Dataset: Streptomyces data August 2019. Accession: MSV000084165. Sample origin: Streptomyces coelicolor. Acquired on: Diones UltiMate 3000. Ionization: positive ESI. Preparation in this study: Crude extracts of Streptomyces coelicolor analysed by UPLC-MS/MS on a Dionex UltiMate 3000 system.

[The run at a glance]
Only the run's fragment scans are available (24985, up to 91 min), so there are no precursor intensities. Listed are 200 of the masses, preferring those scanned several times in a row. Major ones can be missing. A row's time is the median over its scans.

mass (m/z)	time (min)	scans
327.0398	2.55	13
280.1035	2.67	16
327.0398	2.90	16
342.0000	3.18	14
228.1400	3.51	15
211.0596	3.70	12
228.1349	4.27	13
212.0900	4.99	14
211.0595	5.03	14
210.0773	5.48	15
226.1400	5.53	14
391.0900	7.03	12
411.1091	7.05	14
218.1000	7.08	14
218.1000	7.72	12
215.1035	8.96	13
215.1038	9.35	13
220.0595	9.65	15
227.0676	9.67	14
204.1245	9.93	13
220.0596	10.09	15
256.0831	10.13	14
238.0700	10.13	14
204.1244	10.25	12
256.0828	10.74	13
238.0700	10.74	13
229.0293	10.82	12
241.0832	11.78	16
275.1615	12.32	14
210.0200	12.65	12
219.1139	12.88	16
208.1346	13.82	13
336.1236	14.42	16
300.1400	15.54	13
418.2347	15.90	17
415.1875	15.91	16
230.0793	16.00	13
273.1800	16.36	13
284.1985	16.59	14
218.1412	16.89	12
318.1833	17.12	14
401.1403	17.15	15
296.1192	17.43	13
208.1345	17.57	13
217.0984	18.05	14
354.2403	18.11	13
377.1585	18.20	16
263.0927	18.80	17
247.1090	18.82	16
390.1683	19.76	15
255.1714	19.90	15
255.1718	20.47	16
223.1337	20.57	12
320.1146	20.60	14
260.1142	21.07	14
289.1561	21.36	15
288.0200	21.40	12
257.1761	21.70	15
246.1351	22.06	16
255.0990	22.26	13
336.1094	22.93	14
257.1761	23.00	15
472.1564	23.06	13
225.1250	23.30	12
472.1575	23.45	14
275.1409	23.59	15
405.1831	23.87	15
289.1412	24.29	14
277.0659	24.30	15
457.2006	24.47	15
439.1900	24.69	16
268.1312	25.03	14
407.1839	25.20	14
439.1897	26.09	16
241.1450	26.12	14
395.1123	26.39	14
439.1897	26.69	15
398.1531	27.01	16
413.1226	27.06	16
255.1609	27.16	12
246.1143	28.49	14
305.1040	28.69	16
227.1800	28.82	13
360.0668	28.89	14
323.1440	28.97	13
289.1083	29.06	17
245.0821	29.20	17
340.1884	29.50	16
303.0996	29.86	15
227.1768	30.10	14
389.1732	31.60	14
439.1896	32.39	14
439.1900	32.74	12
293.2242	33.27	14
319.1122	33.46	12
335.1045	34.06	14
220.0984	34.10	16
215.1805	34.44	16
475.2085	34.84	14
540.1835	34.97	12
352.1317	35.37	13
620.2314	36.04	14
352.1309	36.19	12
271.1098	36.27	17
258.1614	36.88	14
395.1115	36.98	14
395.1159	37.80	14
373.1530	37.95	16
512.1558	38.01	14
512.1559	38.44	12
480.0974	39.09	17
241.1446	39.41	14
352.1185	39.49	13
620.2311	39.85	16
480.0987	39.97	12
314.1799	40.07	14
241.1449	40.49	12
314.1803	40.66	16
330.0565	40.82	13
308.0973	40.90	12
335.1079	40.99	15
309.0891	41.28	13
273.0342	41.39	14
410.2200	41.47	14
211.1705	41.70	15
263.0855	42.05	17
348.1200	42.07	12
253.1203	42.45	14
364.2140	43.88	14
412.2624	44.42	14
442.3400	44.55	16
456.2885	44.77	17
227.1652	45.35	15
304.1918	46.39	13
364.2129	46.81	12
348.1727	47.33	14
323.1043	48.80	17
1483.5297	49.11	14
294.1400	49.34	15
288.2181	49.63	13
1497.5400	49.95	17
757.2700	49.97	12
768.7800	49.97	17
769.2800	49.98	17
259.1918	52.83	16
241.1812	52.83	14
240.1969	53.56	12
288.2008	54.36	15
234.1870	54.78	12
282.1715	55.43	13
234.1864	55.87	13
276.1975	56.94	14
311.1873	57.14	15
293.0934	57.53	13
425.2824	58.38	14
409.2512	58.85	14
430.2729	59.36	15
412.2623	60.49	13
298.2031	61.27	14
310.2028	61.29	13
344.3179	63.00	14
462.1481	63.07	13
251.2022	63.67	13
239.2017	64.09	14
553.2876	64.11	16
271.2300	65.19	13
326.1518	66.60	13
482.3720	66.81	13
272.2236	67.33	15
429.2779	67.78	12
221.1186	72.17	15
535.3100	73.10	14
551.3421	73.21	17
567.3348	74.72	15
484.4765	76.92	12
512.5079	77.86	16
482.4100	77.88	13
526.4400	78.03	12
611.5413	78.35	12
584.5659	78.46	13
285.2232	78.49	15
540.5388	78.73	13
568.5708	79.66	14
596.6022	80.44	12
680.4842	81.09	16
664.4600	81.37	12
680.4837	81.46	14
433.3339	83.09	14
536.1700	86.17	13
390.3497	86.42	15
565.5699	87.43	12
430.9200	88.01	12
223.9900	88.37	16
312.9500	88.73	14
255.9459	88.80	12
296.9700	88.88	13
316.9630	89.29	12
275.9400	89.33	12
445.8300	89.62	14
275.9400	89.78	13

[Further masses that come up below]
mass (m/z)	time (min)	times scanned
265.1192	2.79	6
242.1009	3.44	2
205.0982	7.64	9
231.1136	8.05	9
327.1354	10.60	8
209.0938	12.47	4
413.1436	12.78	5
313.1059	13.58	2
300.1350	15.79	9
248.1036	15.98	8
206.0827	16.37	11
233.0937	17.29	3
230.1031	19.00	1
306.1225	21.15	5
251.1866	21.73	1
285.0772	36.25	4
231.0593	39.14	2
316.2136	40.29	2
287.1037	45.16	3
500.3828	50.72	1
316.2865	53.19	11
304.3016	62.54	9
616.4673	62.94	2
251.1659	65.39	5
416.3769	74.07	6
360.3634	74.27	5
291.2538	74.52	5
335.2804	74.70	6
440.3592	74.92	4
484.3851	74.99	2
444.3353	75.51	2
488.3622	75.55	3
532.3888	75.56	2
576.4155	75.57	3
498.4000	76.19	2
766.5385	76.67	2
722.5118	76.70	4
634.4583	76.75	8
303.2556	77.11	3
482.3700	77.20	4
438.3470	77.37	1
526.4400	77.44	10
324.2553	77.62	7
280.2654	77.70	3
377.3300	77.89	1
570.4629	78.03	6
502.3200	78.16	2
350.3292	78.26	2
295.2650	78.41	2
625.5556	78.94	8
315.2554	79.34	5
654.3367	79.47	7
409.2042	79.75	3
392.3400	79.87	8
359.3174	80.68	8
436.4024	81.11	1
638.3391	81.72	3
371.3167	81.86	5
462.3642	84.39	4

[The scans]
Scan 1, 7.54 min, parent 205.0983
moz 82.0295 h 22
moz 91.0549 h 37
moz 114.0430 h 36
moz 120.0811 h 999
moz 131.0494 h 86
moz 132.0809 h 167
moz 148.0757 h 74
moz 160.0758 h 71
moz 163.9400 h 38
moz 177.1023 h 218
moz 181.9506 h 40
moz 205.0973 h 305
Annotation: [M+H]+ of C11H12N2O2; a weak lead is O=C1CNC(=O)C(Cc2ccccc2)N1 or something close to it.
Peak formulas, by exact mass:
- 120.0811 C8H10N+ (C3H3NO2 lost)
- 131.0494 C9H7O+ (C2H6N2O lost)
- 132.0809 C9H10N+ (C2H3NO2 lost)
- 148.0757 C9H10NO+ (C2H3NO lost)
- 160.0758 C10H10NO+ (CH3NO lost)
- 177.1023 C10H13N2O+ (CO lost)
- 205.0973 C11H13N2O2+ (precursor)

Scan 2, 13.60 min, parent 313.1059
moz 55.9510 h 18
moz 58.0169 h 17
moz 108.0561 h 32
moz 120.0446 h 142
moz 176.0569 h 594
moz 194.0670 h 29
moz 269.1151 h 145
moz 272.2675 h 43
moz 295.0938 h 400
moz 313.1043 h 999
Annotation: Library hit: Pteroic acid; C14H12N6O3; [M+H]+; C(=O)(O)c1ccc(NCc2cnc3[nH]c(N)nc(=O)c3n2)cc1.
Peak formulas, by exact mass:
- 120.0446 C7H6NO+ (C7H7N5O2 lost)
- 176.0569 C7H6N5O+ from *Cc1cnc2[nH]c(N)nc(=O)c2n1
- 194.0670 C7H8N5O2+ (C7H5NO lost)
- 269.1151 C13H13N6O+ (CO2 lost)
- 295.0938 C14H11N6O2+ (H2O lost)
- 313.1043 C14H13N6O3+ (precursor)

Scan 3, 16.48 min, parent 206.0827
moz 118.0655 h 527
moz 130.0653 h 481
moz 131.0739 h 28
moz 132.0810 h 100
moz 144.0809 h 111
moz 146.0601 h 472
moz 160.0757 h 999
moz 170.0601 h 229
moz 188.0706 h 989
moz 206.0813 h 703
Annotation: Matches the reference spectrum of Indolelactic acid. Formula C11H11NO3, ion [M+H]+, structure O=C(O)C(O)Cc1c[nH]c2ccccc12.
Peak formulas, by exact mass:
- 118.0655 C8H8N+ from *c1c[nH]c2ccccc12
- 130.0653 C9H8N+ indolylmethyl (quinolinium)
- 132.0810 C9H10N+ from *Cc1c[nH]c2ccccc12
- 144.0809 C10H10N+ (CH2O3 lost)
- 146.0601 C9H8NO+ (C2H4O2 lost)
- 160.0757 C10H10NO+ (CH2O2 lost)
- 170.0601 C11H8NO+ (2 H2O lost)
- 188.0706 C11H10NO2+ (H2O lost)
- 206.0813 C11H12NO3+ (precursor)

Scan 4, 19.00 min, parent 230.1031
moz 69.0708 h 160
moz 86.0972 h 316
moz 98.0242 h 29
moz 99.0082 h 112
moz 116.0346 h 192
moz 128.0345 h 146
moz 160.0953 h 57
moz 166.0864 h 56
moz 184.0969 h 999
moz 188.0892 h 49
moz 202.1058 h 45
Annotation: [M+H]+ of C10H15NO5; a weak lead is 2-[[(Z)-3-carboxyprop-2-enoyl]amino]-3-methylpentanoic acid, CCC(C)C(NC(=O)C=CC(=O)O)C(=O)O or something close to it.
Peak formulas, by exact mass:
- 69.0708 C5H9+ (C5H7NO5 lost)
- 86.0972 C5H12N+ (C5H4O5 lost)
- 99.0082 C4H3O3+ (C6H13NO2 lost)
- 116.0346 C4H6NO3+ (C6H10O2 lost)
- 128.0345 C5H6NO3+ (C5H10O2 lost)
- 166.0864 C9H12NO2+ (CH2O2 + H2O lost)
- 184.0969 C9H14NO3+ (CH2O2 lost)
Possible structures for C10H15NO5 [M+H]+ (probability):
- 2-[[(Z)-3-carboxyprop-2-enoyl]amino]-3-methylpentanoic acid, CCC(C)C(NC(=O)C=CC(=O)O)C(=O)O (35%)
- not listed (65%)

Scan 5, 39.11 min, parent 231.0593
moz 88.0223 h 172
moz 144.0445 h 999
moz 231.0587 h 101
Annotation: Tentatively 3-(4,5-dihydro-1,3-thiazole-2-carbonyl)-1H-indole, O=C(C1=NCCS1)c1c[nH]c2ccccc12 (C12H10N2OS, [M+H]+).
Peak formulas, by exact mass:
- 88.0223 C3H6NS+ (C9H5NO lost)
- 144.0445 C9H6NO+ (C3H5NS lost)
- 231.0587 C12H11N2OS+ (precursor)
Possible structures for C12H10N2OS [M+H]+ (probability):
- 3-(4,5-dihydro-1,3-thiazole-2-carbonyl)-1H-indole, O=C(C1=NCCS1)c1c[nH]c2ccccc12 (56%)
- not listed (44%)

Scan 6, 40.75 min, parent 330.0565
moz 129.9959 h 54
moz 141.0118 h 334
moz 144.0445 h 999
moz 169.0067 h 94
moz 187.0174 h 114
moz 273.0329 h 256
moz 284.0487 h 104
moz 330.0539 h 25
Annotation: Likely Indolokine A3, O=C(O)CNC(=O)c1csc(C(=O)c2c[nH]c3ccccc23)n1 (C15H11N3O4S, [M+H]+).
Peak formulas, by exact mass:
- 129.9959 C4H4NO2S+
- 141.0118 C5H5N2OS+ (C10H7NO3 lost)
- 144.0445 C9H6NO+ from *C(=O)c1c[nH]c2ccccc12
- 169.0067 C6H5N2O2S+ (C9H7NO2 lost)
- 273.0329 C13H9N2O3S+ (C2H3NO lost)
- 284.0487 C14H10N3O2S+ (CH2O2 lost)
- 330.0539 C15H12N3O4S+ (precursor)
Possible structures for C15H11N3O4S [M+H]+ (probability):
- Indolokine A3, O=C(O)CNC(=O)c1csc(C(=O)c2c[nH]c3ccccc23)n1 (78%)
- not listed (22%)

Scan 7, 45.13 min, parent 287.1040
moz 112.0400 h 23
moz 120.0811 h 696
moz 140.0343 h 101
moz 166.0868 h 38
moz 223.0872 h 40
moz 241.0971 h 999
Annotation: Tentatively O=C(NC(Cc1ccccc1)C(=O)O)c1ncccc1O (C15H14N2O4, [M+H]+).
Peak formulas, by exact mass:
- 120.0811 C8H10N+ (C7H5NO4 lost)
- 140.0343 C6H6NO3+ (C9H9NO lost)
- 223.0872 C14H11N2O+ (CH2O2 + H2O lost)
- 241.0971 C14H13N2O2+ (CH2O2 lost)
Possible structures for C15H14N2O4 [M+H]+ (probability):
- O=C(NC(Cc1ccccc1)C(=O)O)c1ncccc1O (69%)
- not listed (31%)

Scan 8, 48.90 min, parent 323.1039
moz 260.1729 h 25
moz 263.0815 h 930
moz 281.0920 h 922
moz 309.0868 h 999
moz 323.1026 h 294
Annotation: Tentatively COC(=O)c1cc2c([nH]c3ccccc32)c(-c2ccc(CO)o2)n1 (C18H14N2O4, [M+H]+).
Peak formulas, by exact mass:
- 263.0815 C16H11N2O2+ (C2H4O2 lost)
- 281.0920 C16H13N2O3+ (C2H2O lost)
- 309.0868 C17H13N2O4+ (CH2 lost)
- 323.1026 C18H15N2O4+ (precursor)
Possible structures for C18H14N2O4 [M+H]+ (probability):
- COC(=O)c1cc2c([nH]c3ccccc32)c(-c2ccc(CO)o2)n1 (64%)
- not listed (36%)

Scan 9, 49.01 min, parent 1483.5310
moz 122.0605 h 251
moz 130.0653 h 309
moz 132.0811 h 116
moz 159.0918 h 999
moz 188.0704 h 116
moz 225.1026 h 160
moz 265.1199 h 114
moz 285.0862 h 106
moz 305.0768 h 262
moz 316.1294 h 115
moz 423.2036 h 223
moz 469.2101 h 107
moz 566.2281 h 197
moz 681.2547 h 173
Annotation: [M+H]+ of C66H78N14O26; a weak lead is CCCC1OC1C(=O)NC(CO)C(=O)NC1C(=O)NC(Cc2c[nH]c3ccccc23)C(=O)NC(CC(=O)O)C(=O)NC(CC(=O)O)C(=O)NC(c2ccc(O)cc2)C(=O)NC(CC(=O)O)C(=O)NCC(=O)NC(C(O)C(N)=O)C(=O)NC(CCC(=O)O)C(=O)NC(Cc2c[nH]c3ccccc23)C(=O)OC1C or something close to it.
Peak formulas, by exact mass:
- 122.0605 C7H8NO+
- 130.0653 C9H8N+
- 132.0811 C9H10N+
- 159.0918 C10H11N2+
- 188.0704 C11H10NO2+
- 225.1026 C14H13N2O+
- 316.1294 C16H18N3O4+
Possible structures for C66H78N14O26 [M+H]+ (probability):
- CCCC1OC1C(=O)NC(CO)C(=O)NC1C(=O)NC(Cc2c[nH]c3ccccc23)C(=O)NC(CC(=O)O)C(=O)NC(CC(=O)O)C(=O)NC(c2ccc(O)cc2)C(=O)NC(CC(=O)O)C(=O)NCC(=O)NC(C(O)C(N)=O)C(=O)NC(CCC(=O)O)C(=O)NC(Cc2c[nH]c3ccccc23)C(=O)OC1C (24%)
- not listed (76%)

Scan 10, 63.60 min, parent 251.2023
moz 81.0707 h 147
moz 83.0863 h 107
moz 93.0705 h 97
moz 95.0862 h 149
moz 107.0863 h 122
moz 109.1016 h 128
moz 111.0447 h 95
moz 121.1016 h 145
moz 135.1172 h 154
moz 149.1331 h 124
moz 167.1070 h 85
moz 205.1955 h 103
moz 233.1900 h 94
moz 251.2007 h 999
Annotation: Level 3: C16H26O2 | [M+H]+ | Sclareolide or isomer | C12CCC3(C)OC(=O)CC3C1(C)CCCC2(C)C.
Peak formulas, by exact mass:
- 81.0707 C6H9+ (C10H18O2 lost)
- 83.0863 C6H11+ (C10H16O2 lost)
- 93.0705 C7H9+ (C9H18O2 lost)
- 95.0862 C7H11+ (C9H16O2 lost)
- 107.0863 C8H11+ (C8H16O2 lost)
- 109.1016 C8H13+ (C8H14O2 lost)
- 121.1016 C9H13+ (C7H14O2 lost)
- 135.1172 C10H15+ (C6H12O2 lost)
- 149.1331 C11H17+ (C5H10O2 lost)
- 167.1070 C10H15O2+ (C6H12 lost)
- 233.1900 C16H25O+ (H2O lost)
- 251.2007 C16H27O2+ (precursor)

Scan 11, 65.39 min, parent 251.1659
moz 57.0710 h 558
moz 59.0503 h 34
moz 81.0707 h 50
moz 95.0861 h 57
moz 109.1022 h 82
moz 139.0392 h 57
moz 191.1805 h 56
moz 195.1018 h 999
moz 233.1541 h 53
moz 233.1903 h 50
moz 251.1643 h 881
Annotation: Tentatively 3,5-Di-Tert-Butyl-4-Hydroxybenzoic Acid, CC(C)(C)c1cc(C(=O)O)cc(C(C)(C)C)c1O (C15H22O3, [M+H]+). Class: Benzene and substituted derivatives.
Peak formulas, by exact mass:
- 57.0710 C4H9+ (C11H14O3 lost)
- 81.0707 C6H9+ (C9H14O3 lost)
- 95.0861 C7H11+ (C8H12O3 lost)
- 109.1022 C8H13+ (C7H10O3 lost)
- 139.0392 C7H7O3+ (C8H16 lost)
- 195.1018 C11H15O3+ (C4H8 lost)
- 233.1541 C15H21O2+ (H2O lost)
- 251.1643 C15H23O3+ (precursor)
Possible structures for C15H22O3 [M+H]+ (probability):
- 3,5-Di-Tert-Butyl-4-Hydroxybenzoic Acid, CC(C)(C)c1cc(C(=O)O)cc(C(C)(C)C)c1O (70%)
- not listed (30%)

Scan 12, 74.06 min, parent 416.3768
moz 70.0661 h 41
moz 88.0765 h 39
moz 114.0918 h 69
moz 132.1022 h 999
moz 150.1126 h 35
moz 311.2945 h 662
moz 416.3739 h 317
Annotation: [M+H]+ of C24H49NO4; a weak lead is CCCCCCCCCCCCCCCCCC(=O)OCCN(CCO)CCO or something close to it. Class: Fatty Acyls.
Peak formulas, by exact mass:
- 70.0661 C4H8N+
- 114.0918 C6H12NO+
- 132.1022 C6H14NO2+
- 311.2945 C20H39O2+ (C4H11NO2 lost)
- 416.3739 C24H50NO4+ (precursor)

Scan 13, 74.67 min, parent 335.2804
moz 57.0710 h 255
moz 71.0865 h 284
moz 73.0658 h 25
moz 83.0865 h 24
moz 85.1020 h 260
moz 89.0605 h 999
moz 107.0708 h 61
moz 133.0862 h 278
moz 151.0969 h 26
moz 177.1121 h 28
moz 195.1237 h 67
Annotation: [M+H]+ of C18H38O5; a weak lead is 2-[2-[2-(2-decoxyethoxy)ethoxy]ethoxy]ethanol, CCCCCCCCCCOCCOCCOCCOCCO or something close to it.
Peak formulas, by exact mass:
- 57.0710 C4H9+
- 71.0865 C5H11+
- 85.1020 C6H13+
- 107.0708 C4H11O3+
- 195.1237 C8H19O5+ (C10H20 lost)

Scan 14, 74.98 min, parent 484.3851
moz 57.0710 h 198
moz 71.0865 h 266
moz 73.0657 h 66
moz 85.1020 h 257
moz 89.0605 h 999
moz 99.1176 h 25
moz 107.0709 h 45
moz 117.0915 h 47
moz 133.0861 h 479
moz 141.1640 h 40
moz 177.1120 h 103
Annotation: [M+NH4]+ of C24H50O8; a weak lead is CCCCCCCCCCOCCOCCOCCOCCOCCOCCOCCO or something close to it.
Peak formulas, by exact mass:
- 57.0710 C4H9+
- 71.0865 C5H11+
- 73.0657 C4H9O+
- 85.1020 C6H13+
- 89.0605 C4H9O2+
- 107.0709 C4H11O3+
- 117.0915 C6H13O2+
- 133.0861 C6H13O3+
- 177.1120 C8H17O4+

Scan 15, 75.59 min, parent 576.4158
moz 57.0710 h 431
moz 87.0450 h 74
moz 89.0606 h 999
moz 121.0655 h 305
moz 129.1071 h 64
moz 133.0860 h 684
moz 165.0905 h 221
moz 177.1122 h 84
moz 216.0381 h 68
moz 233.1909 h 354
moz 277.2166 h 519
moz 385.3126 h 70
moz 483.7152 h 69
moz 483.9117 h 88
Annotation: Likely Anapoe-X-114, CC(C)(C)CC(C)(C)c1ccc(OCCOCCOCCOCCOCCOCCOCCOCCO)cc1 (C30H54O9, [M+NH4]+).
Peak formulas, by exact mass:
- 57.0710 C4H9+ from *C(C)(C)C
- 87.0450 C4H7O2+
- 89.0606 C4H9O2+ from *CCOCCO
- 121.0655 C8H9O+
- 133.0860 C6H13O3+ from *CCOCCOCCO
- 165.0905 C10H13O2+
- 177.1122 C8H17O4+ from *CCOCCOCCOCCO
- 233.1909 C16H25O+ from *CCOc1ccc(C(C)(C)CC(C)(C)C)cc1
- 277.2166 C18H29O2+ from *CCOCCOc1ccc(C(C)(C)CC(C)(C)C)cc1
Possible structures for C30H54O9 [M+NH4]+ (probability):
- Anapoe-X-114, CC(C)(C)CC(C)(C)c1ccc(OCCOCCOCCOCCOCCOCCOCCOCCO)cc1 (70%)
- not listed (30%)

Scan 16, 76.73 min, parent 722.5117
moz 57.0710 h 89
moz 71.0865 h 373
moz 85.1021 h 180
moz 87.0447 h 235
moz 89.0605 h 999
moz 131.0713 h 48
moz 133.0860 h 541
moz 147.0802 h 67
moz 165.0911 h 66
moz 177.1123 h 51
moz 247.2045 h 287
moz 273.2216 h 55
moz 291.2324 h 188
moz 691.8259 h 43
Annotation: [M+NH4]+ of C37H68O12; a weak lead is CCCCCCCCCc1ccc(OCCOCCOCCOCCOCCOCCOCCOCCOCCOCCOCCO)cc1 or something close to it.
Peak formulas, by exact mass:
- 57.0710 C4H9+
- 71.0865 C5H11+
- 85.1021 C6H13+
- 87.0447 C4H7O2+
- 89.0605 C4H9O2+
- 131.0713 C6H11O3+
- 133.0860 C6H13O3+
- 147.0802 C10H11O+
- 165.0911 C10H13O2+
- 177.1123 C8H17O4+
- 273.2216 C19H29O+
- 291.2324 C19H31O2+
Possible structures for C37H68O12 [M+NH4]+ (probability):
- CCCCCCCCCc1ccc(OCCOCCOCCOCCOCCOCCOCCOCCOCCOCCOCCO)cc1 (37%)
- CCCCCCC(C)(C)c1ccc(OCCOCCOCCOCCOCCOCCOCCOCCOCCOCCOCCO)cc1 (11%)
- CCC(C)CCC(CC)c1ccc(OCCOCCOCCOCCOCCOCCOCCOCCOCCOCCOCCO)cc1 (6%)
- not listed (46%)

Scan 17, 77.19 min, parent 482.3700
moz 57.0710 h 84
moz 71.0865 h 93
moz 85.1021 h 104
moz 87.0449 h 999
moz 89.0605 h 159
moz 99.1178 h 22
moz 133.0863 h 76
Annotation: [M+NH4]+ of C24H48O8; a weak lead is CCCCCCCCCCOCCOCCOCCOCCOCCOCCOC(C)=O or something close to it.
Peak formulas, by exact mass:
- 57.0710 C4H9+
- 71.0865 C5H11+
- 85.1021 C6H13+
- 87.0449 C4H7O2+
- 89.0605 C4H9O2+
- 133.0863 C6H13O3+

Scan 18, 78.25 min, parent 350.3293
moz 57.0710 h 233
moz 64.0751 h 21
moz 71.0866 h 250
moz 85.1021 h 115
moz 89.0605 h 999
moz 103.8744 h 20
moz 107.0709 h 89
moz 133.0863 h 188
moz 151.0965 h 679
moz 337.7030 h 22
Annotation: [M+NH4]+ of C19H40O4; a weak lead is 2-[2-(2-tridecoxyethoxy)ethoxy]ethanol, CCCCCCCCCCCCCOCCOCCOCCO or something close to it.
Peak formulas, by exact mass:
- 57.0710 C4H9+
- 71.0866 C5H11+
- 85.1021 C6H13+
- 107.0709 C4H11O3+
- 151.0965 C6H15O4+ (C13H29N lost)

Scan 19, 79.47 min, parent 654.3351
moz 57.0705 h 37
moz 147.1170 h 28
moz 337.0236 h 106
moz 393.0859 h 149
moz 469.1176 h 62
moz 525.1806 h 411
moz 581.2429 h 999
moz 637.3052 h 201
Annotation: Tentatively CC(C)(C)c1ccc(OP2(=O)OCC3(CO2)COP(=O)(Oc2ccc(C(C)(C)C)cc2C(C)(C)C)OC3)c(C(C)(C)C)c1 (C33H50O8P2, [M+NH4]+).
Peak formulas, by exact mass:
- 337.0236 C11H15O8P2+
- 393.0859 C15H23O8P2+
- 469.1176 C21H27O8P2+ (C12H27N lost)
- 525.1806 C25H35O8P2+ (C8H19N lost)
- 581.2429 C29H43O8P2+ (C4H11N lost)
- 637.3052 C33H51O8P2+ (NH3 lost)
Possible structures for C33H50O8P2 [M+NH4]+ (probability):
- CC(C)(C)c1ccc(OP2(=O)OCC3(CO2)COP(=O)(Oc2ccc(C(C)(C)C)cc2C(C)(C)C)OC3)c(C(C)(C)C)c1 (66%)
- not listed (34%)

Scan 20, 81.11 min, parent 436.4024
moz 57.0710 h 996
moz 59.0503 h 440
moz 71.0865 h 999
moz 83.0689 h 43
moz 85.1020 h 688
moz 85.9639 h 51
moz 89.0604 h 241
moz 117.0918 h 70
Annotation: [M+NH4]+ of C24H50O5; a weak lead is CCCCCCCCCCCCOCC(C)OCC(C)OCC(C)OCC(C)O or something close to it.
Peak formulas, by exact mass:
- 57.0710 C4H9+
- 59.0503 C3H7O+
- 71.0865 C5H11+
- 85.1020 C6H13+
- 117.0918 C6H13O2+

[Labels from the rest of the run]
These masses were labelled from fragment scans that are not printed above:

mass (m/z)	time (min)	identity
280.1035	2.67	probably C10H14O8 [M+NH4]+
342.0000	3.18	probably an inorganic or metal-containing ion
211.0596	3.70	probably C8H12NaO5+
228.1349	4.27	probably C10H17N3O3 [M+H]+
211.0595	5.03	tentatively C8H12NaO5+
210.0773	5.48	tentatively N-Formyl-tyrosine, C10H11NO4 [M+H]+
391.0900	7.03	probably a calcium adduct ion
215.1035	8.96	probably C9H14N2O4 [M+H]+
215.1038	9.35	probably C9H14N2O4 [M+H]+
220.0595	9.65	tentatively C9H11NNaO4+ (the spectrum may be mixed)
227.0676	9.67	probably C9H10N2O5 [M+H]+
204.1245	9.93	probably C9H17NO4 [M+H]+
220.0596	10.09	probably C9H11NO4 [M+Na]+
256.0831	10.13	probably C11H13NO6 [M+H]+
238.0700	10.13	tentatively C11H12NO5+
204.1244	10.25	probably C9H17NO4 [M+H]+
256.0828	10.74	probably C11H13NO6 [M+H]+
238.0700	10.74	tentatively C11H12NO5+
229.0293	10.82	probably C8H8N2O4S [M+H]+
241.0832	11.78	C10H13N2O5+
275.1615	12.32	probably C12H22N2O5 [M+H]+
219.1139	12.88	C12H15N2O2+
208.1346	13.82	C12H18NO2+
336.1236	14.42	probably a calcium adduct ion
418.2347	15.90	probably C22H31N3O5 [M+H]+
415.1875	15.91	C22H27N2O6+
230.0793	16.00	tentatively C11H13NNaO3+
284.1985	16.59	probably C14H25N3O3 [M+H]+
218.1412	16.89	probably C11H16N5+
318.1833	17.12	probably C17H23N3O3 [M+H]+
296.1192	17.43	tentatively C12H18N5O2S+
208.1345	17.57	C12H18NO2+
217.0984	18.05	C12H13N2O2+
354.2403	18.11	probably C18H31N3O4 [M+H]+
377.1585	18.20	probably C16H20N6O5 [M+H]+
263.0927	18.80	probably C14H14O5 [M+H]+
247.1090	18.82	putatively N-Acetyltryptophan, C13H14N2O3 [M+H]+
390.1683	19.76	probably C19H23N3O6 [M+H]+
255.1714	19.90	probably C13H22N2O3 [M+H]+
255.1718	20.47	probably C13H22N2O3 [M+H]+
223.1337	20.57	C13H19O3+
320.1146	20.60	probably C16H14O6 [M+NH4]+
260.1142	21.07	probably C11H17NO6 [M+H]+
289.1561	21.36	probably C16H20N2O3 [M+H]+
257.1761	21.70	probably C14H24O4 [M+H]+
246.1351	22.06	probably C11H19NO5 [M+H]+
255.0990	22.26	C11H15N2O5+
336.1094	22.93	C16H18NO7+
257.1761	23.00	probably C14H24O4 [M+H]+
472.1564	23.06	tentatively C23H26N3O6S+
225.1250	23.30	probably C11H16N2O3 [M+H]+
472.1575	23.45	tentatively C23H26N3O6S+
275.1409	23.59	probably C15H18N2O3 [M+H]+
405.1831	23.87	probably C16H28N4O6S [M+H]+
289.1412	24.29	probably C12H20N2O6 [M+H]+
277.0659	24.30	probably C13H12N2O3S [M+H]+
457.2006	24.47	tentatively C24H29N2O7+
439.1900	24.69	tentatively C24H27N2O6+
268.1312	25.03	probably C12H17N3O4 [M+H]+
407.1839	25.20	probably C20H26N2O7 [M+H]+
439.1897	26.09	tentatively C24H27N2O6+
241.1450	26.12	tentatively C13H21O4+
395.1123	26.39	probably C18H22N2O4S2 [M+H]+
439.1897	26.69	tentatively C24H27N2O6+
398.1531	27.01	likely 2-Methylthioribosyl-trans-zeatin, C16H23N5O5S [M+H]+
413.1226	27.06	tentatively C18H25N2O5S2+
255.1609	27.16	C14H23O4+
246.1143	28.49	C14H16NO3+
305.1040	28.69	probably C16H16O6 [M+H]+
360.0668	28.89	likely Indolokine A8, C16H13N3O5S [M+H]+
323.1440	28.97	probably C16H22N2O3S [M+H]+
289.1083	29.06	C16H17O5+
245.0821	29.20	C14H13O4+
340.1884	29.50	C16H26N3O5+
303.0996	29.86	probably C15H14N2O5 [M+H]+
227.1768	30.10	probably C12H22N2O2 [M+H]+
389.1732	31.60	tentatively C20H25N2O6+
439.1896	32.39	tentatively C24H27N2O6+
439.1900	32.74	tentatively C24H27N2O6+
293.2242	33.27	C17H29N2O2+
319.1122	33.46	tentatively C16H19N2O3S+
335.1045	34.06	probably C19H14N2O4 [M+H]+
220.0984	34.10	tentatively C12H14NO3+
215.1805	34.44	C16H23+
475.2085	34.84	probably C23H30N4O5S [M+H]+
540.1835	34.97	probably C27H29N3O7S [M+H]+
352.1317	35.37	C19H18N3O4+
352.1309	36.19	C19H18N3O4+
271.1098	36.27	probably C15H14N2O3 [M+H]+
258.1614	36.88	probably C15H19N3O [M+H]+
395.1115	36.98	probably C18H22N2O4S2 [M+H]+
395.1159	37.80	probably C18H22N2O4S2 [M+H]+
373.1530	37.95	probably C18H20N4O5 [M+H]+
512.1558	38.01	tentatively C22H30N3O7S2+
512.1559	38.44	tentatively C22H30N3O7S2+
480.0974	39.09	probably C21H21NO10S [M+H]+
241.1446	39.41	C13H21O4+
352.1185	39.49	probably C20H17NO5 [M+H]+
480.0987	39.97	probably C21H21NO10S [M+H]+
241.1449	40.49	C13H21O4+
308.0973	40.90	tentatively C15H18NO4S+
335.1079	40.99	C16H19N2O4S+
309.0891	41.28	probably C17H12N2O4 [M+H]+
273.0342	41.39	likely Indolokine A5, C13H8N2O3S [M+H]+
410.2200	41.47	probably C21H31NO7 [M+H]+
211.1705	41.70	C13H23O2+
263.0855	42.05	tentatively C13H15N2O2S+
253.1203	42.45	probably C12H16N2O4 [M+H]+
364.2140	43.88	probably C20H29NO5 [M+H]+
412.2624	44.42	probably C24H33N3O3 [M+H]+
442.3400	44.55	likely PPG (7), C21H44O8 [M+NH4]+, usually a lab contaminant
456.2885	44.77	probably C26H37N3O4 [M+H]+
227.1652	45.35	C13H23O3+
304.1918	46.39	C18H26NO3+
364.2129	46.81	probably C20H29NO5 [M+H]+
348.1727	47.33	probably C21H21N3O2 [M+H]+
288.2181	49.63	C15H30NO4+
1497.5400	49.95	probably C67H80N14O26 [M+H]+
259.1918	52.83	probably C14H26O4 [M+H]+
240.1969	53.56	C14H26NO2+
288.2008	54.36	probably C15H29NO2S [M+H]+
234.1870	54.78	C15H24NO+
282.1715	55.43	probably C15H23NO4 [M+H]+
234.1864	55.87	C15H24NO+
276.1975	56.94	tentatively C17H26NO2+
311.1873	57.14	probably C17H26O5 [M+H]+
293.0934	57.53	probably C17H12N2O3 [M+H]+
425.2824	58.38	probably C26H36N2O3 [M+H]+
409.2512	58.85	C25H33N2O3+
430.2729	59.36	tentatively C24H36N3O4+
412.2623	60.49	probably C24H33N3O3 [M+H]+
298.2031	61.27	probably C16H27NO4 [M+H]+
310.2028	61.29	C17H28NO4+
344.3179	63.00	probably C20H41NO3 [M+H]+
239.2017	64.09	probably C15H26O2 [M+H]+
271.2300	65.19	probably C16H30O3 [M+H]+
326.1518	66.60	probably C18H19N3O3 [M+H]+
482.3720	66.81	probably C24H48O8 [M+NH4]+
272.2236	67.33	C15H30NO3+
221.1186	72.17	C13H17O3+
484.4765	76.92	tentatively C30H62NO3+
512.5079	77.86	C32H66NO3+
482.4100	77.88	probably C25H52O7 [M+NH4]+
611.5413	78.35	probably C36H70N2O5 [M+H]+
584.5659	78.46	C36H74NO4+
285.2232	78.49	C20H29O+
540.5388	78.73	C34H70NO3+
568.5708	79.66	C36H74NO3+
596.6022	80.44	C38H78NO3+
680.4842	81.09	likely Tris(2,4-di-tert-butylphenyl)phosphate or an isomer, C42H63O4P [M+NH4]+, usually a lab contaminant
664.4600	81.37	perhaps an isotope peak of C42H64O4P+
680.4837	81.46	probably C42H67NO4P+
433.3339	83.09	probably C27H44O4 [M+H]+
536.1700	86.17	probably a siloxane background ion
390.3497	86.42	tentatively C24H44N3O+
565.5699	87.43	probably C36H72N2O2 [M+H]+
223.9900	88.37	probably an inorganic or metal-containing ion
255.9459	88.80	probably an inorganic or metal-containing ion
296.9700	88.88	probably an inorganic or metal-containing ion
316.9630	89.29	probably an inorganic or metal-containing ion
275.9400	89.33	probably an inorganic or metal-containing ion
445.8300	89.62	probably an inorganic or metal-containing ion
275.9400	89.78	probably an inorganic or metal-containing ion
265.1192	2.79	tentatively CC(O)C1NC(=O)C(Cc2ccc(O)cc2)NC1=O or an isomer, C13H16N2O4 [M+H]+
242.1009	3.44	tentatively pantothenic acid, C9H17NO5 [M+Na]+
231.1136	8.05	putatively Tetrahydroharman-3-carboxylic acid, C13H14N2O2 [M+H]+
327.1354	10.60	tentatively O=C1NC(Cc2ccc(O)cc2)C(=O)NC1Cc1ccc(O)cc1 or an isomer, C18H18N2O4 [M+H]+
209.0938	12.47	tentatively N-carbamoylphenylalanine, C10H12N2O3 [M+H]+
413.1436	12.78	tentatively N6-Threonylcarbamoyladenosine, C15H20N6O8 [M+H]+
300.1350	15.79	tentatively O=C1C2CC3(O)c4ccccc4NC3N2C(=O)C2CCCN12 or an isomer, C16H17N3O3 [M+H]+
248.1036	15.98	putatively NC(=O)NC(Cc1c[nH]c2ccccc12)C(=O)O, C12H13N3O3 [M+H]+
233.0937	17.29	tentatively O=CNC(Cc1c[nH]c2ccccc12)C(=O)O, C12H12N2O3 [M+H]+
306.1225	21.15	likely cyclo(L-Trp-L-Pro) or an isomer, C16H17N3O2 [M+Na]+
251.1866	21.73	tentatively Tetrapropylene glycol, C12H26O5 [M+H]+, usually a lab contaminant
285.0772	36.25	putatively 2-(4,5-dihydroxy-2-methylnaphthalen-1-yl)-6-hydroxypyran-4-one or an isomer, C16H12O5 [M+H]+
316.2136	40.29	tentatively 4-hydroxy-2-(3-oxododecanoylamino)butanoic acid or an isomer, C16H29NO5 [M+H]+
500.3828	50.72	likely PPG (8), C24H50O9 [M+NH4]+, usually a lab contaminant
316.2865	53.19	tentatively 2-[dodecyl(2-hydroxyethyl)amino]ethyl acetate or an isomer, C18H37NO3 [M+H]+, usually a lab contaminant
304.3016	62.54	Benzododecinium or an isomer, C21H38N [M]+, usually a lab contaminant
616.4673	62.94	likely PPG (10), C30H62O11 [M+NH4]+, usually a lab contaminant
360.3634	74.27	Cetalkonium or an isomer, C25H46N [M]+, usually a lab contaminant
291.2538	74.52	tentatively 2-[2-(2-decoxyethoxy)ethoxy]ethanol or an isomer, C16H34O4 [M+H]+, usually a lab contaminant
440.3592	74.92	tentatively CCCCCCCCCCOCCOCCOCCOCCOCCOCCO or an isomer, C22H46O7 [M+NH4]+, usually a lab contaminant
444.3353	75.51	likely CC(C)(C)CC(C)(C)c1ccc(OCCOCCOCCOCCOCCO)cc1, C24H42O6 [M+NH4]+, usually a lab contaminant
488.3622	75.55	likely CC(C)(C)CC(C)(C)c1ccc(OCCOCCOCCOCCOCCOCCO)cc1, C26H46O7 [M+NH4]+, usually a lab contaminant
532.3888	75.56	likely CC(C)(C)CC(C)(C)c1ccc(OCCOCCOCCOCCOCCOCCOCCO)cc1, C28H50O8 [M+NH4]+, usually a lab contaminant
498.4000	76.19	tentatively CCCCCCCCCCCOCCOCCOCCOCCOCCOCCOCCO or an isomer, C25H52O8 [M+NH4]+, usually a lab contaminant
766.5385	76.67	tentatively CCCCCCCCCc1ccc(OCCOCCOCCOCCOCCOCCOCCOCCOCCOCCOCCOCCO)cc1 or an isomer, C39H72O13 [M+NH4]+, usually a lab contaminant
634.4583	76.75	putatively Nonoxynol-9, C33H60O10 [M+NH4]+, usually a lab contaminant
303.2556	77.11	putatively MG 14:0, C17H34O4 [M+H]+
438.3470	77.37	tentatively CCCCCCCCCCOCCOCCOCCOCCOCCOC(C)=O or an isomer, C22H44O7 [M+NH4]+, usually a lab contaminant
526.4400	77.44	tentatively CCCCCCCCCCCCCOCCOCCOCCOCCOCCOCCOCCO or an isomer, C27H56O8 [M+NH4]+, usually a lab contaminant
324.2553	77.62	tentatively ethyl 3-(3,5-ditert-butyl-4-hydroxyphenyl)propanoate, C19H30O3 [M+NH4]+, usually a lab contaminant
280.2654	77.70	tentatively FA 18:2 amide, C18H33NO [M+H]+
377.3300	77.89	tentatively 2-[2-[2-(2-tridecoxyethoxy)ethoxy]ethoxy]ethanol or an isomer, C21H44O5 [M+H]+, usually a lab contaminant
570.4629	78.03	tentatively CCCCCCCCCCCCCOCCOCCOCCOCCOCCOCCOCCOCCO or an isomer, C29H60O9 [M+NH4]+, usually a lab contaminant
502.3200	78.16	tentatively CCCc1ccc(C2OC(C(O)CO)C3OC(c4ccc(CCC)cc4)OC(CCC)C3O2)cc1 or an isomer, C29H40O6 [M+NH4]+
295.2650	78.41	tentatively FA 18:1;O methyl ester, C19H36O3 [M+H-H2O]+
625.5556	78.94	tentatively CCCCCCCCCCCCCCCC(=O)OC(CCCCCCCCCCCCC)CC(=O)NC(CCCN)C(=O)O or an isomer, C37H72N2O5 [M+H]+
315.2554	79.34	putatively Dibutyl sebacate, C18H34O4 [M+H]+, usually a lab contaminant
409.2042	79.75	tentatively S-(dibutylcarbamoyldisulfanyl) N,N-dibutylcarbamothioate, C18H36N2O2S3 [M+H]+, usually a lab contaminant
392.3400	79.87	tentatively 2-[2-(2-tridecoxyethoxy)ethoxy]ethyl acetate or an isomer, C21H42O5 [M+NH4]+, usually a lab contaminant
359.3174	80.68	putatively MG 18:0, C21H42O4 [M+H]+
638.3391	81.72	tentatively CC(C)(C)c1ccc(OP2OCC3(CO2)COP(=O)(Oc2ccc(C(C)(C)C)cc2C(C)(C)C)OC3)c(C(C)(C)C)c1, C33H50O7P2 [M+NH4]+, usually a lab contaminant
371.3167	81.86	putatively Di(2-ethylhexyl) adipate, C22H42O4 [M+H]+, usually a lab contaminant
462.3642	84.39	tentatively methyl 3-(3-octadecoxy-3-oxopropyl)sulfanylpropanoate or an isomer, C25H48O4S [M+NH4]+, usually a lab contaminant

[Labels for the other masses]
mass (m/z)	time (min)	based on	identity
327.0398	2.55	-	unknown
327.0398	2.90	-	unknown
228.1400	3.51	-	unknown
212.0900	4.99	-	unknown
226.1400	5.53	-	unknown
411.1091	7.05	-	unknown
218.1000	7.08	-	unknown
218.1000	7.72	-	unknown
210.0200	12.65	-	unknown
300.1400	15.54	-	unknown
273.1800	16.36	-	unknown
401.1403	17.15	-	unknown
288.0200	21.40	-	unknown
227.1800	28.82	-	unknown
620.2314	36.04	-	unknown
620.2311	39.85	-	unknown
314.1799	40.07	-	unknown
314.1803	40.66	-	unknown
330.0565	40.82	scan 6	likely Indolokine A3, C15H11N3O4S [M+H]+
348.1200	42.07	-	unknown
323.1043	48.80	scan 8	tentatively COC(=O)c1cc2c([nH]c3ccccc32)c(-c2ccc(CO)o2)n1, C18H14N2O4 [M+H]+
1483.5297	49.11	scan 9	tentatively CCCC1OC1C(=O)NC(CO)C(=O)NC1C(=O)NC(Cc2c[nH]c3ccccc23)C(=O)NC(CC(=O)O)C(=O)NC(CC(=O)O)C(=O)NC(c2ccc(O)cc2)C(=O)NC(CC(=O)O)C(=O)NCC(=O)NC(C(O)C(N)=O)C(=O)NC(CCC(=O)O)C(=O)NC(Cc2c[nH]c3ccccc23)C(=O)OC1C or an isomer, C66H78N14O26 [M+H]+
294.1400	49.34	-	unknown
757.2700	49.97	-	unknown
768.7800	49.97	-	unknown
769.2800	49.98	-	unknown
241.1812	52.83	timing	probably [M+H-H2O]+ of the molecule that gives 259.1918 (C14H26O4)
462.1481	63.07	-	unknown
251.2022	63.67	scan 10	tentatively Sclareolide or an isomer, C16H26O2 [M+H]+
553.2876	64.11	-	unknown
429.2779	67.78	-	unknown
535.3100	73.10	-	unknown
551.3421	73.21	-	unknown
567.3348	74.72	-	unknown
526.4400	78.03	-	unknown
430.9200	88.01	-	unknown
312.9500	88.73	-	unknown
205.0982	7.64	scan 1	tentatively O=C1CNC(=O)C(Cc2ccccc2)N1 or an isomer, C11H12N2O2 [M+H]+
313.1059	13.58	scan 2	putatively Pteroic acid, C14H12N6O3 [M+H]+
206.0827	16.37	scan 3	putatively Indolelactic acid, C11H11NO3 [M+H]+
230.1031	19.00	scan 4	tentatively 2-[[(Z)-3-carboxyprop-2-enoyl]amino]-3-methylpentanoic acid or an isomer, C10H15NO5 [M+H]+
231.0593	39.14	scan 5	tentatively 3-(4,5-dihydro-1,3-thiazole-2-carbonyl)-1H-indole, C12H10N2OS [M+H]+
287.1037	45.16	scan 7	tentatively O=C(NC(Cc1ccccc1)C(=O)O)c1ncccc1O, C15H14N2O4 [M+H]+
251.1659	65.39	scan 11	tentatively 3,5-Di-Tert-Butyl-4-Hydroxybenzoic Acid, C15H22O3 [M+H]+, usually a lab contaminant
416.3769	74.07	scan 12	tentatively CCCCCCCCCCCCCCCCCC(=O)OCCN(CCO)CCO or an isomer, C24H49NO4 [M+H]+, usually a lab contaminant
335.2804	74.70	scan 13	tentatively 2-[2-[2-(2-decoxyethoxy)ethoxy]ethoxy]ethanol or an isomer, C18H38O5 [M+H]+, usually a lab contaminant
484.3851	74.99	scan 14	tentatively CCCCCCCCCCOCCOCCOCCOCCOCCOCCOCCO or an isomer, C24H50O8 [M+NH4]+, usually a lab contaminant
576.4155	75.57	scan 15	likely Anapoe-X-114, C30H54O9 [M+NH4]+, usually a lab contaminant
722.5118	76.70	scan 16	tentatively CCCCCCCCCc1ccc(OCCOCCOCCOCCOCCOCCOCCOCCOCCOCCOCCO)cc1 or an isomer, C37H68O12 [M+NH4]+, usually a lab contaminant
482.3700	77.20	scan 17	tentatively CCCCCCCCCCOCCOCCOCCOCCOCCOCCOC(C)=O or an isomer, C24H48O8 [M+NH4]+, usually a lab contaminant
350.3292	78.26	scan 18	tentatively 2-[2-(2-tridecoxyethoxy)ethoxy]ethanol or an isomer, C19H40O4 [M+NH4]+, usually a lab contaminant
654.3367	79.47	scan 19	tentatively CC(C)(C)c1ccc(OP2(=O)OCC3(CO2)COP(=O)(Oc2ccc(C(C)(C)C)cc2C(C)(C)C)OC3)c(C(C)(C)C)c1, C33H50O8P2 [M+NH4]+, usually a lab contaminant
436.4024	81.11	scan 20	tentatively CCCCCCCCCCCCOCC(C)OCC(C)OCC(C)OCC(C)O or an isomer, C24H50O5 [M+NH4]+, usually a lab contaminant

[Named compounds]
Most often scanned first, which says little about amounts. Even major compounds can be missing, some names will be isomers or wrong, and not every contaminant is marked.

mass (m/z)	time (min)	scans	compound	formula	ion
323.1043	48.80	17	tentatively COC(=O)c1cc2c([nH]c3ccccc32)c(-c2ccc(CO)o2)n1	C18H14N2O4	[M+H]+
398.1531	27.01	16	likely 2-Methylthioribosyl-trans-zeatin	C16H23N5O5S	[M+H]+
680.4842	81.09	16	likely Tris(2,4-di-tert-butylphenyl)phosphate or an isomer, usually a lab contaminant	C42H63O4P	[M+NH4]+
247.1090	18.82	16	putatively N-Acetyltryptophan	C13H14N2O3	[M+H]+
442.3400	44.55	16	likely PPG (7), usually a lab contaminant	C21H44O8	[M+NH4]+
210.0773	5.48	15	tentatively N-Formyl-tyrosine	C10H11NO4	[M+H]+
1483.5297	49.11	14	tentatively CCCC1OC1C(=O)NC(CO)C(=O)NC1C(=O)NC(Cc2c[nH]c3ccccc23)C(=O)NC(CC(=O)O)C(=O)NC(CC(=O)O)C(=O)NC(c2ccc(O)cc2)C(=O)NC(CC(=O)O)C(=O)NCC(=O)NC(C(O)C(N)=O)C(=O)NC(CCC(=O)O)C(=O)NC(Cc2c[nH]c3ccccc23)C(=O)OC1C or an isomer	C66H78N14O26	[M+H]+
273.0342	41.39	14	likely Indolokine A5	C13H8N2O3S	[M+H]+
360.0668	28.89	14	likely Indolokine A8	C16H13N3O5S	[M+H]+
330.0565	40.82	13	likely Indolokine A3	C15H11N3O4S	[M+H]+
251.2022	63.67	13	tentatively Sclareolide or an isomer	C16H26O2	[M+H]+
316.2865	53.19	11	tentatively 2-[dodecyl(2-hydroxyethyl)amino]ethyl acetate or an isomer, usually a lab contaminant	C18H37NO3	[M+H]+
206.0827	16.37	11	putatively Indolelactic acid	C11H11NO3	[M+H]+
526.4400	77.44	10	tentatively CCCCCCCCCCCCCOCCOCCOCCOCCOCCOCCOCCO or an isomer, usually a lab contaminant	C27H56O8	[M+NH4]+
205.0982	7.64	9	tentatively O=C1CNC(=O)C(Cc2ccccc2)N1 or an isomer	C11H12N2O2	[M+H]+
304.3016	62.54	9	Benzododecinium or an isomer, usually a lab contaminant	C21H38N	[M]+
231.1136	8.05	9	putatively Tetrahydroharman-3-carboxylic acid	C13H14N2O2	[M+H]+
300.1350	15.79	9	tentatively O=C1C2CC3(O)c4ccccc4NC3N2C(=O)C2CCCN12 or an isomer	C16H17N3O3	[M+H]+
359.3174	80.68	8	putatively MG 18:0	C21H42O4	[M+H]+
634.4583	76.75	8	putatively Nonoxynol-9, usually a lab contaminant	C33H60O10	[M+NH4]+
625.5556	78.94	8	tentatively CCCCCCCCCCCCCCCC(=O)OC(CCCCCCCCCCCCC)CC(=O)NC(CCCN)C(=O)O or an isomer	C37H72N2O5	[M+H]+
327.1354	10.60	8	tentatively O=C1NC(Cc2ccc(O)cc2)C(=O)NC1Cc1ccc(O)cc1 or an isomer	C18H18N2O4	[M+H]+
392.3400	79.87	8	tentatively 2-[2-(2-tridecoxyethoxy)ethoxy]ethyl acetate or an isomer, usually a lab contaminant	C21H42O5	[M+NH4]+
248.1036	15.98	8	putatively NC(=O)NC(Cc1c[nH]c2ccccc12)C(=O)O	C12H13N3O3	[M+H]+
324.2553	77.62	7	tentatively ethyl 3-(3,5-ditert-butyl-4-hydroxyphenyl)propanoate, usually a lab contaminant	C19H30O3	[M+NH4]+
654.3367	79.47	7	tentatively CC(C)(C)c1ccc(OP2(=O)OCC3(CO2)COP(=O)(Oc2ccc(C(C)(C)C)cc2C(C)(C)C)OC3)c(C(C)(C)C)c1, usually a lab contaminant	C33H50O8P2	[M+NH4]+
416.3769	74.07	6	tentatively CCCCCCCCCCCCCCCCCC(=O)OCCN(CCO)CCO or an isomer, usually a lab contaminant	C24H49NO4	[M+H]+
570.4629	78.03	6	tentatively CCCCCCCCCCCCCOCCOCCOCCOCCOCCOCCOCCOCCO or an isomer, usually a lab contaminant	C29H60O9	[M+NH4]+
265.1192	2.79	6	tentatively CC(O)C1NC(=O)C(Cc2ccc(O)cc2)NC1=O or an isomer	C13H16N2O4	[M+H]+
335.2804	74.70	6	tentatively 2-[2-[2-(2-decoxyethoxy)ethoxy]ethoxy]ethanol or an isomer, usually a lab contaminant	C18H38O5	[M+H]+
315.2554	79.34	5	putatively Dibutyl sebacate, usually a lab contaminant	C18H34O4	[M+H]+
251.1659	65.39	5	tentatively 3,5-Di-Tert-Butyl-4-Hydroxybenzoic Acid, usually a lab contaminant	C15H22O3	[M+H]+
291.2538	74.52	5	tentatively 2-[2-(2-decoxyethoxy)ethoxy]ethanol or an isomer, usually a lab contaminant	C16H34O4	[M+H]+
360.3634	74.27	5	Cetalkonium or an isomer, usually a lab contaminant	C25H46N	[M]+
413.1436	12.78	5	tentatively N6-Threonylcarbamoyladenosine	C15H20N6O8	[M+H]+
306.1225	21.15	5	likely cyclo(L-Trp-L-Pro) or an isomer	C16H17N3O2	[M+Na]+
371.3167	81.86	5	putatively Di(2-ethylhexyl) adipate, usually a lab contaminant	C22H42O4	[M+H]+
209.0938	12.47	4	tentatively N-carbamoylphenylalanine	C10H12N2O3	[M+H]+
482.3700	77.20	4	tentatively CCCCCCCCCCOCCOCCOCCOCCOCCOCCOC(C)=O or an isomer, usually a lab contaminant	C24H48O8	[M+NH4]+
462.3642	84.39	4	tentatively methyl 3-(3-octadecoxy-3-oxopropyl)sulfanylpropanoate or an isomer, usually a lab contaminant	C25H48O4S	[M+NH4]+
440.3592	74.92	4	tentatively CCCCCCCCCCOCCOCCOCCOCCOCCOCCO or an isomer, usually a lab contaminant	C22H46O7	[M+NH4]+
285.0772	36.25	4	putatively 2-(4,5-dihydroxy-2-methylnaphthalen-1-yl)-6-hydroxypyran-4-one or an isomer	C16H12O5	[M+H]+
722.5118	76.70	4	tentatively CCCCCCCCCc1ccc(OCCOCCOCCOCCOCCOCCOCCOCCOCCOCCOCCO)cc1 or an isomer, usually a lab contaminant	C37H68O12	[M+NH4]+
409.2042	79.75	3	tentatively S-(dibutylcarbamoyldisulfanyl) N,N-dibutylcarbamothioate, usually a lab contaminant	C18H36N2O2S3	[M+H]+
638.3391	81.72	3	tentatively CC(C)(C)c1ccc(OP2OCC3(CO2)COP(=O)(Oc2ccc(C(C)(C)C)cc2C(C)(C)C)OC3)c(C(C)(C)C)c1, usually a lab contaminant	C33H50O7P2	[M+NH4]+
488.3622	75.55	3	likely CC(C)(C)CC(C)(C)c1ccc(OCCOCCOCCOCCOCCOCCO)cc1, usually a lab contaminant	C26H46O7	[M+NH4]+
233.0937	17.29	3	tentatively O=CNC(Cc1c[nH]c2ccccc12)C(=O)O	C12H12N2O3	[M+H]+
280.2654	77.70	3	tentatively FA 18:2 amide	C18H33NO	[M+H]+
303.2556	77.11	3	putatively MG 14:0	C17H34O4	[M+H]+
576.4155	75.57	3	likely Anapoe-X-114, usually a lab contaminant	C30H54O9	[M+NH4]+
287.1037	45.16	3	tentatively O=C(NC(Cc1ccccc1)C(=O)O)c1ncccc1O	C15H14N2O4	[M+H]+
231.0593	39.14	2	tentatively 3-(4,5-dihydro-1,3-thiazole-2-carbonyl)-1H-indole	C12H10N2OS	[M+H]+
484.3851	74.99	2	tentatively CCCCCCCCCCOCCOCCOCCOCCOCCOCCOCCO or an isomer, usually a lab contaminant	C24H50O8	[M+NH4]+
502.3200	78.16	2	tentatively CCCc1ccc(C2OC(C(O)CO)C3OC(c4ccc(CCC)cc4)OC(CCC)C3O2)cc1 or an isomer	C29H40O6	[M+NH4]+
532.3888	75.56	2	likely CC(C)(C)CC(C)(C)c1ccc(OCCOCCOCCOCCOCCOCCOCCO)cc1, usually a lab contaminant	C28H50O8	[M+NH4]+
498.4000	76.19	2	tentatively CCCCCCCCCCCOCCOCCOCCOCCOCCOCCOCCO or an isomer, usually a lab contaminant	C25H52O8	[M+NH4]+
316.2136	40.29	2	tentatively 4-hydroxy-2-(3-oxododecanoylamino)butanoic acid or an isomer	C16H29NO5	[M+H]+
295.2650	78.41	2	tentatively FA 18:1;O methyl ester	C19H36O3	[M+H-H2O]+
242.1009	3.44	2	tentatively pantothenic acid	C9H17NO5	[M+Na]+
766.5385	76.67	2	tentatively CCCCCCCCCc1ccc(OCCOCCOCCOCCOCCOCCOCCOCCOCCOCCOCCOCCO)cc1 or an isomer, usually a lab contaminant	C39H72O13	[M+NH4]+
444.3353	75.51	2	likely CC(C)(C)CC(C)(C)c1ccc(OCCOCCOCCOCCOCCO)cc1, usually a lab contaminant	C24H42O6	[M+NH4]+
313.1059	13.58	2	putatively Pteroic acid	C14H12N6O3	[M+H]+
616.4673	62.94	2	likely PPG (10), usually a lab contaminant	C30H62O11	[M+NH4]+
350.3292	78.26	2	tentatively 2-[2-(2-tridecoxyethoxy)ethoxy]ethanol or an isomer, usually a lab contaminant	C19H40O4	[M+NH4]+
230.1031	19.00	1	tentatively 2-[[(Z)-3-carboxyprop-2-enoyl]amino]-3-methylpentanoic acid or an isomer	C10H15NO5	[M+H]+
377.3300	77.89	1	tentatively 2-[2-[2-(2-tridecoxyethoxy)ethoxy]ethoxy]ethanol or an isomer, usually a lab contaminant	C21H44O5	[M+H]+
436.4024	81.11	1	tentatively CCCCCCCCCCCCOCC(C)OCC(C)OCC(C)OCC(C)O or an isomer, usually a lab contaminant	C24H50O5	[M+NH4]+
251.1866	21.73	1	tentatively Tetrapropylene glycol, usually a lab contaminant	C12H26O5	[M+H]+
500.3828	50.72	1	likely PPG (8), usually a lab contaminant	C24H50O9	[M+NH4]+
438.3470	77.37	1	tentatively CCCCCCCCCCOCCOCCOCCOCCOCCOC(C)=O or an isomer, usually a lab contaminant	C22H44O7	[M+NH4]+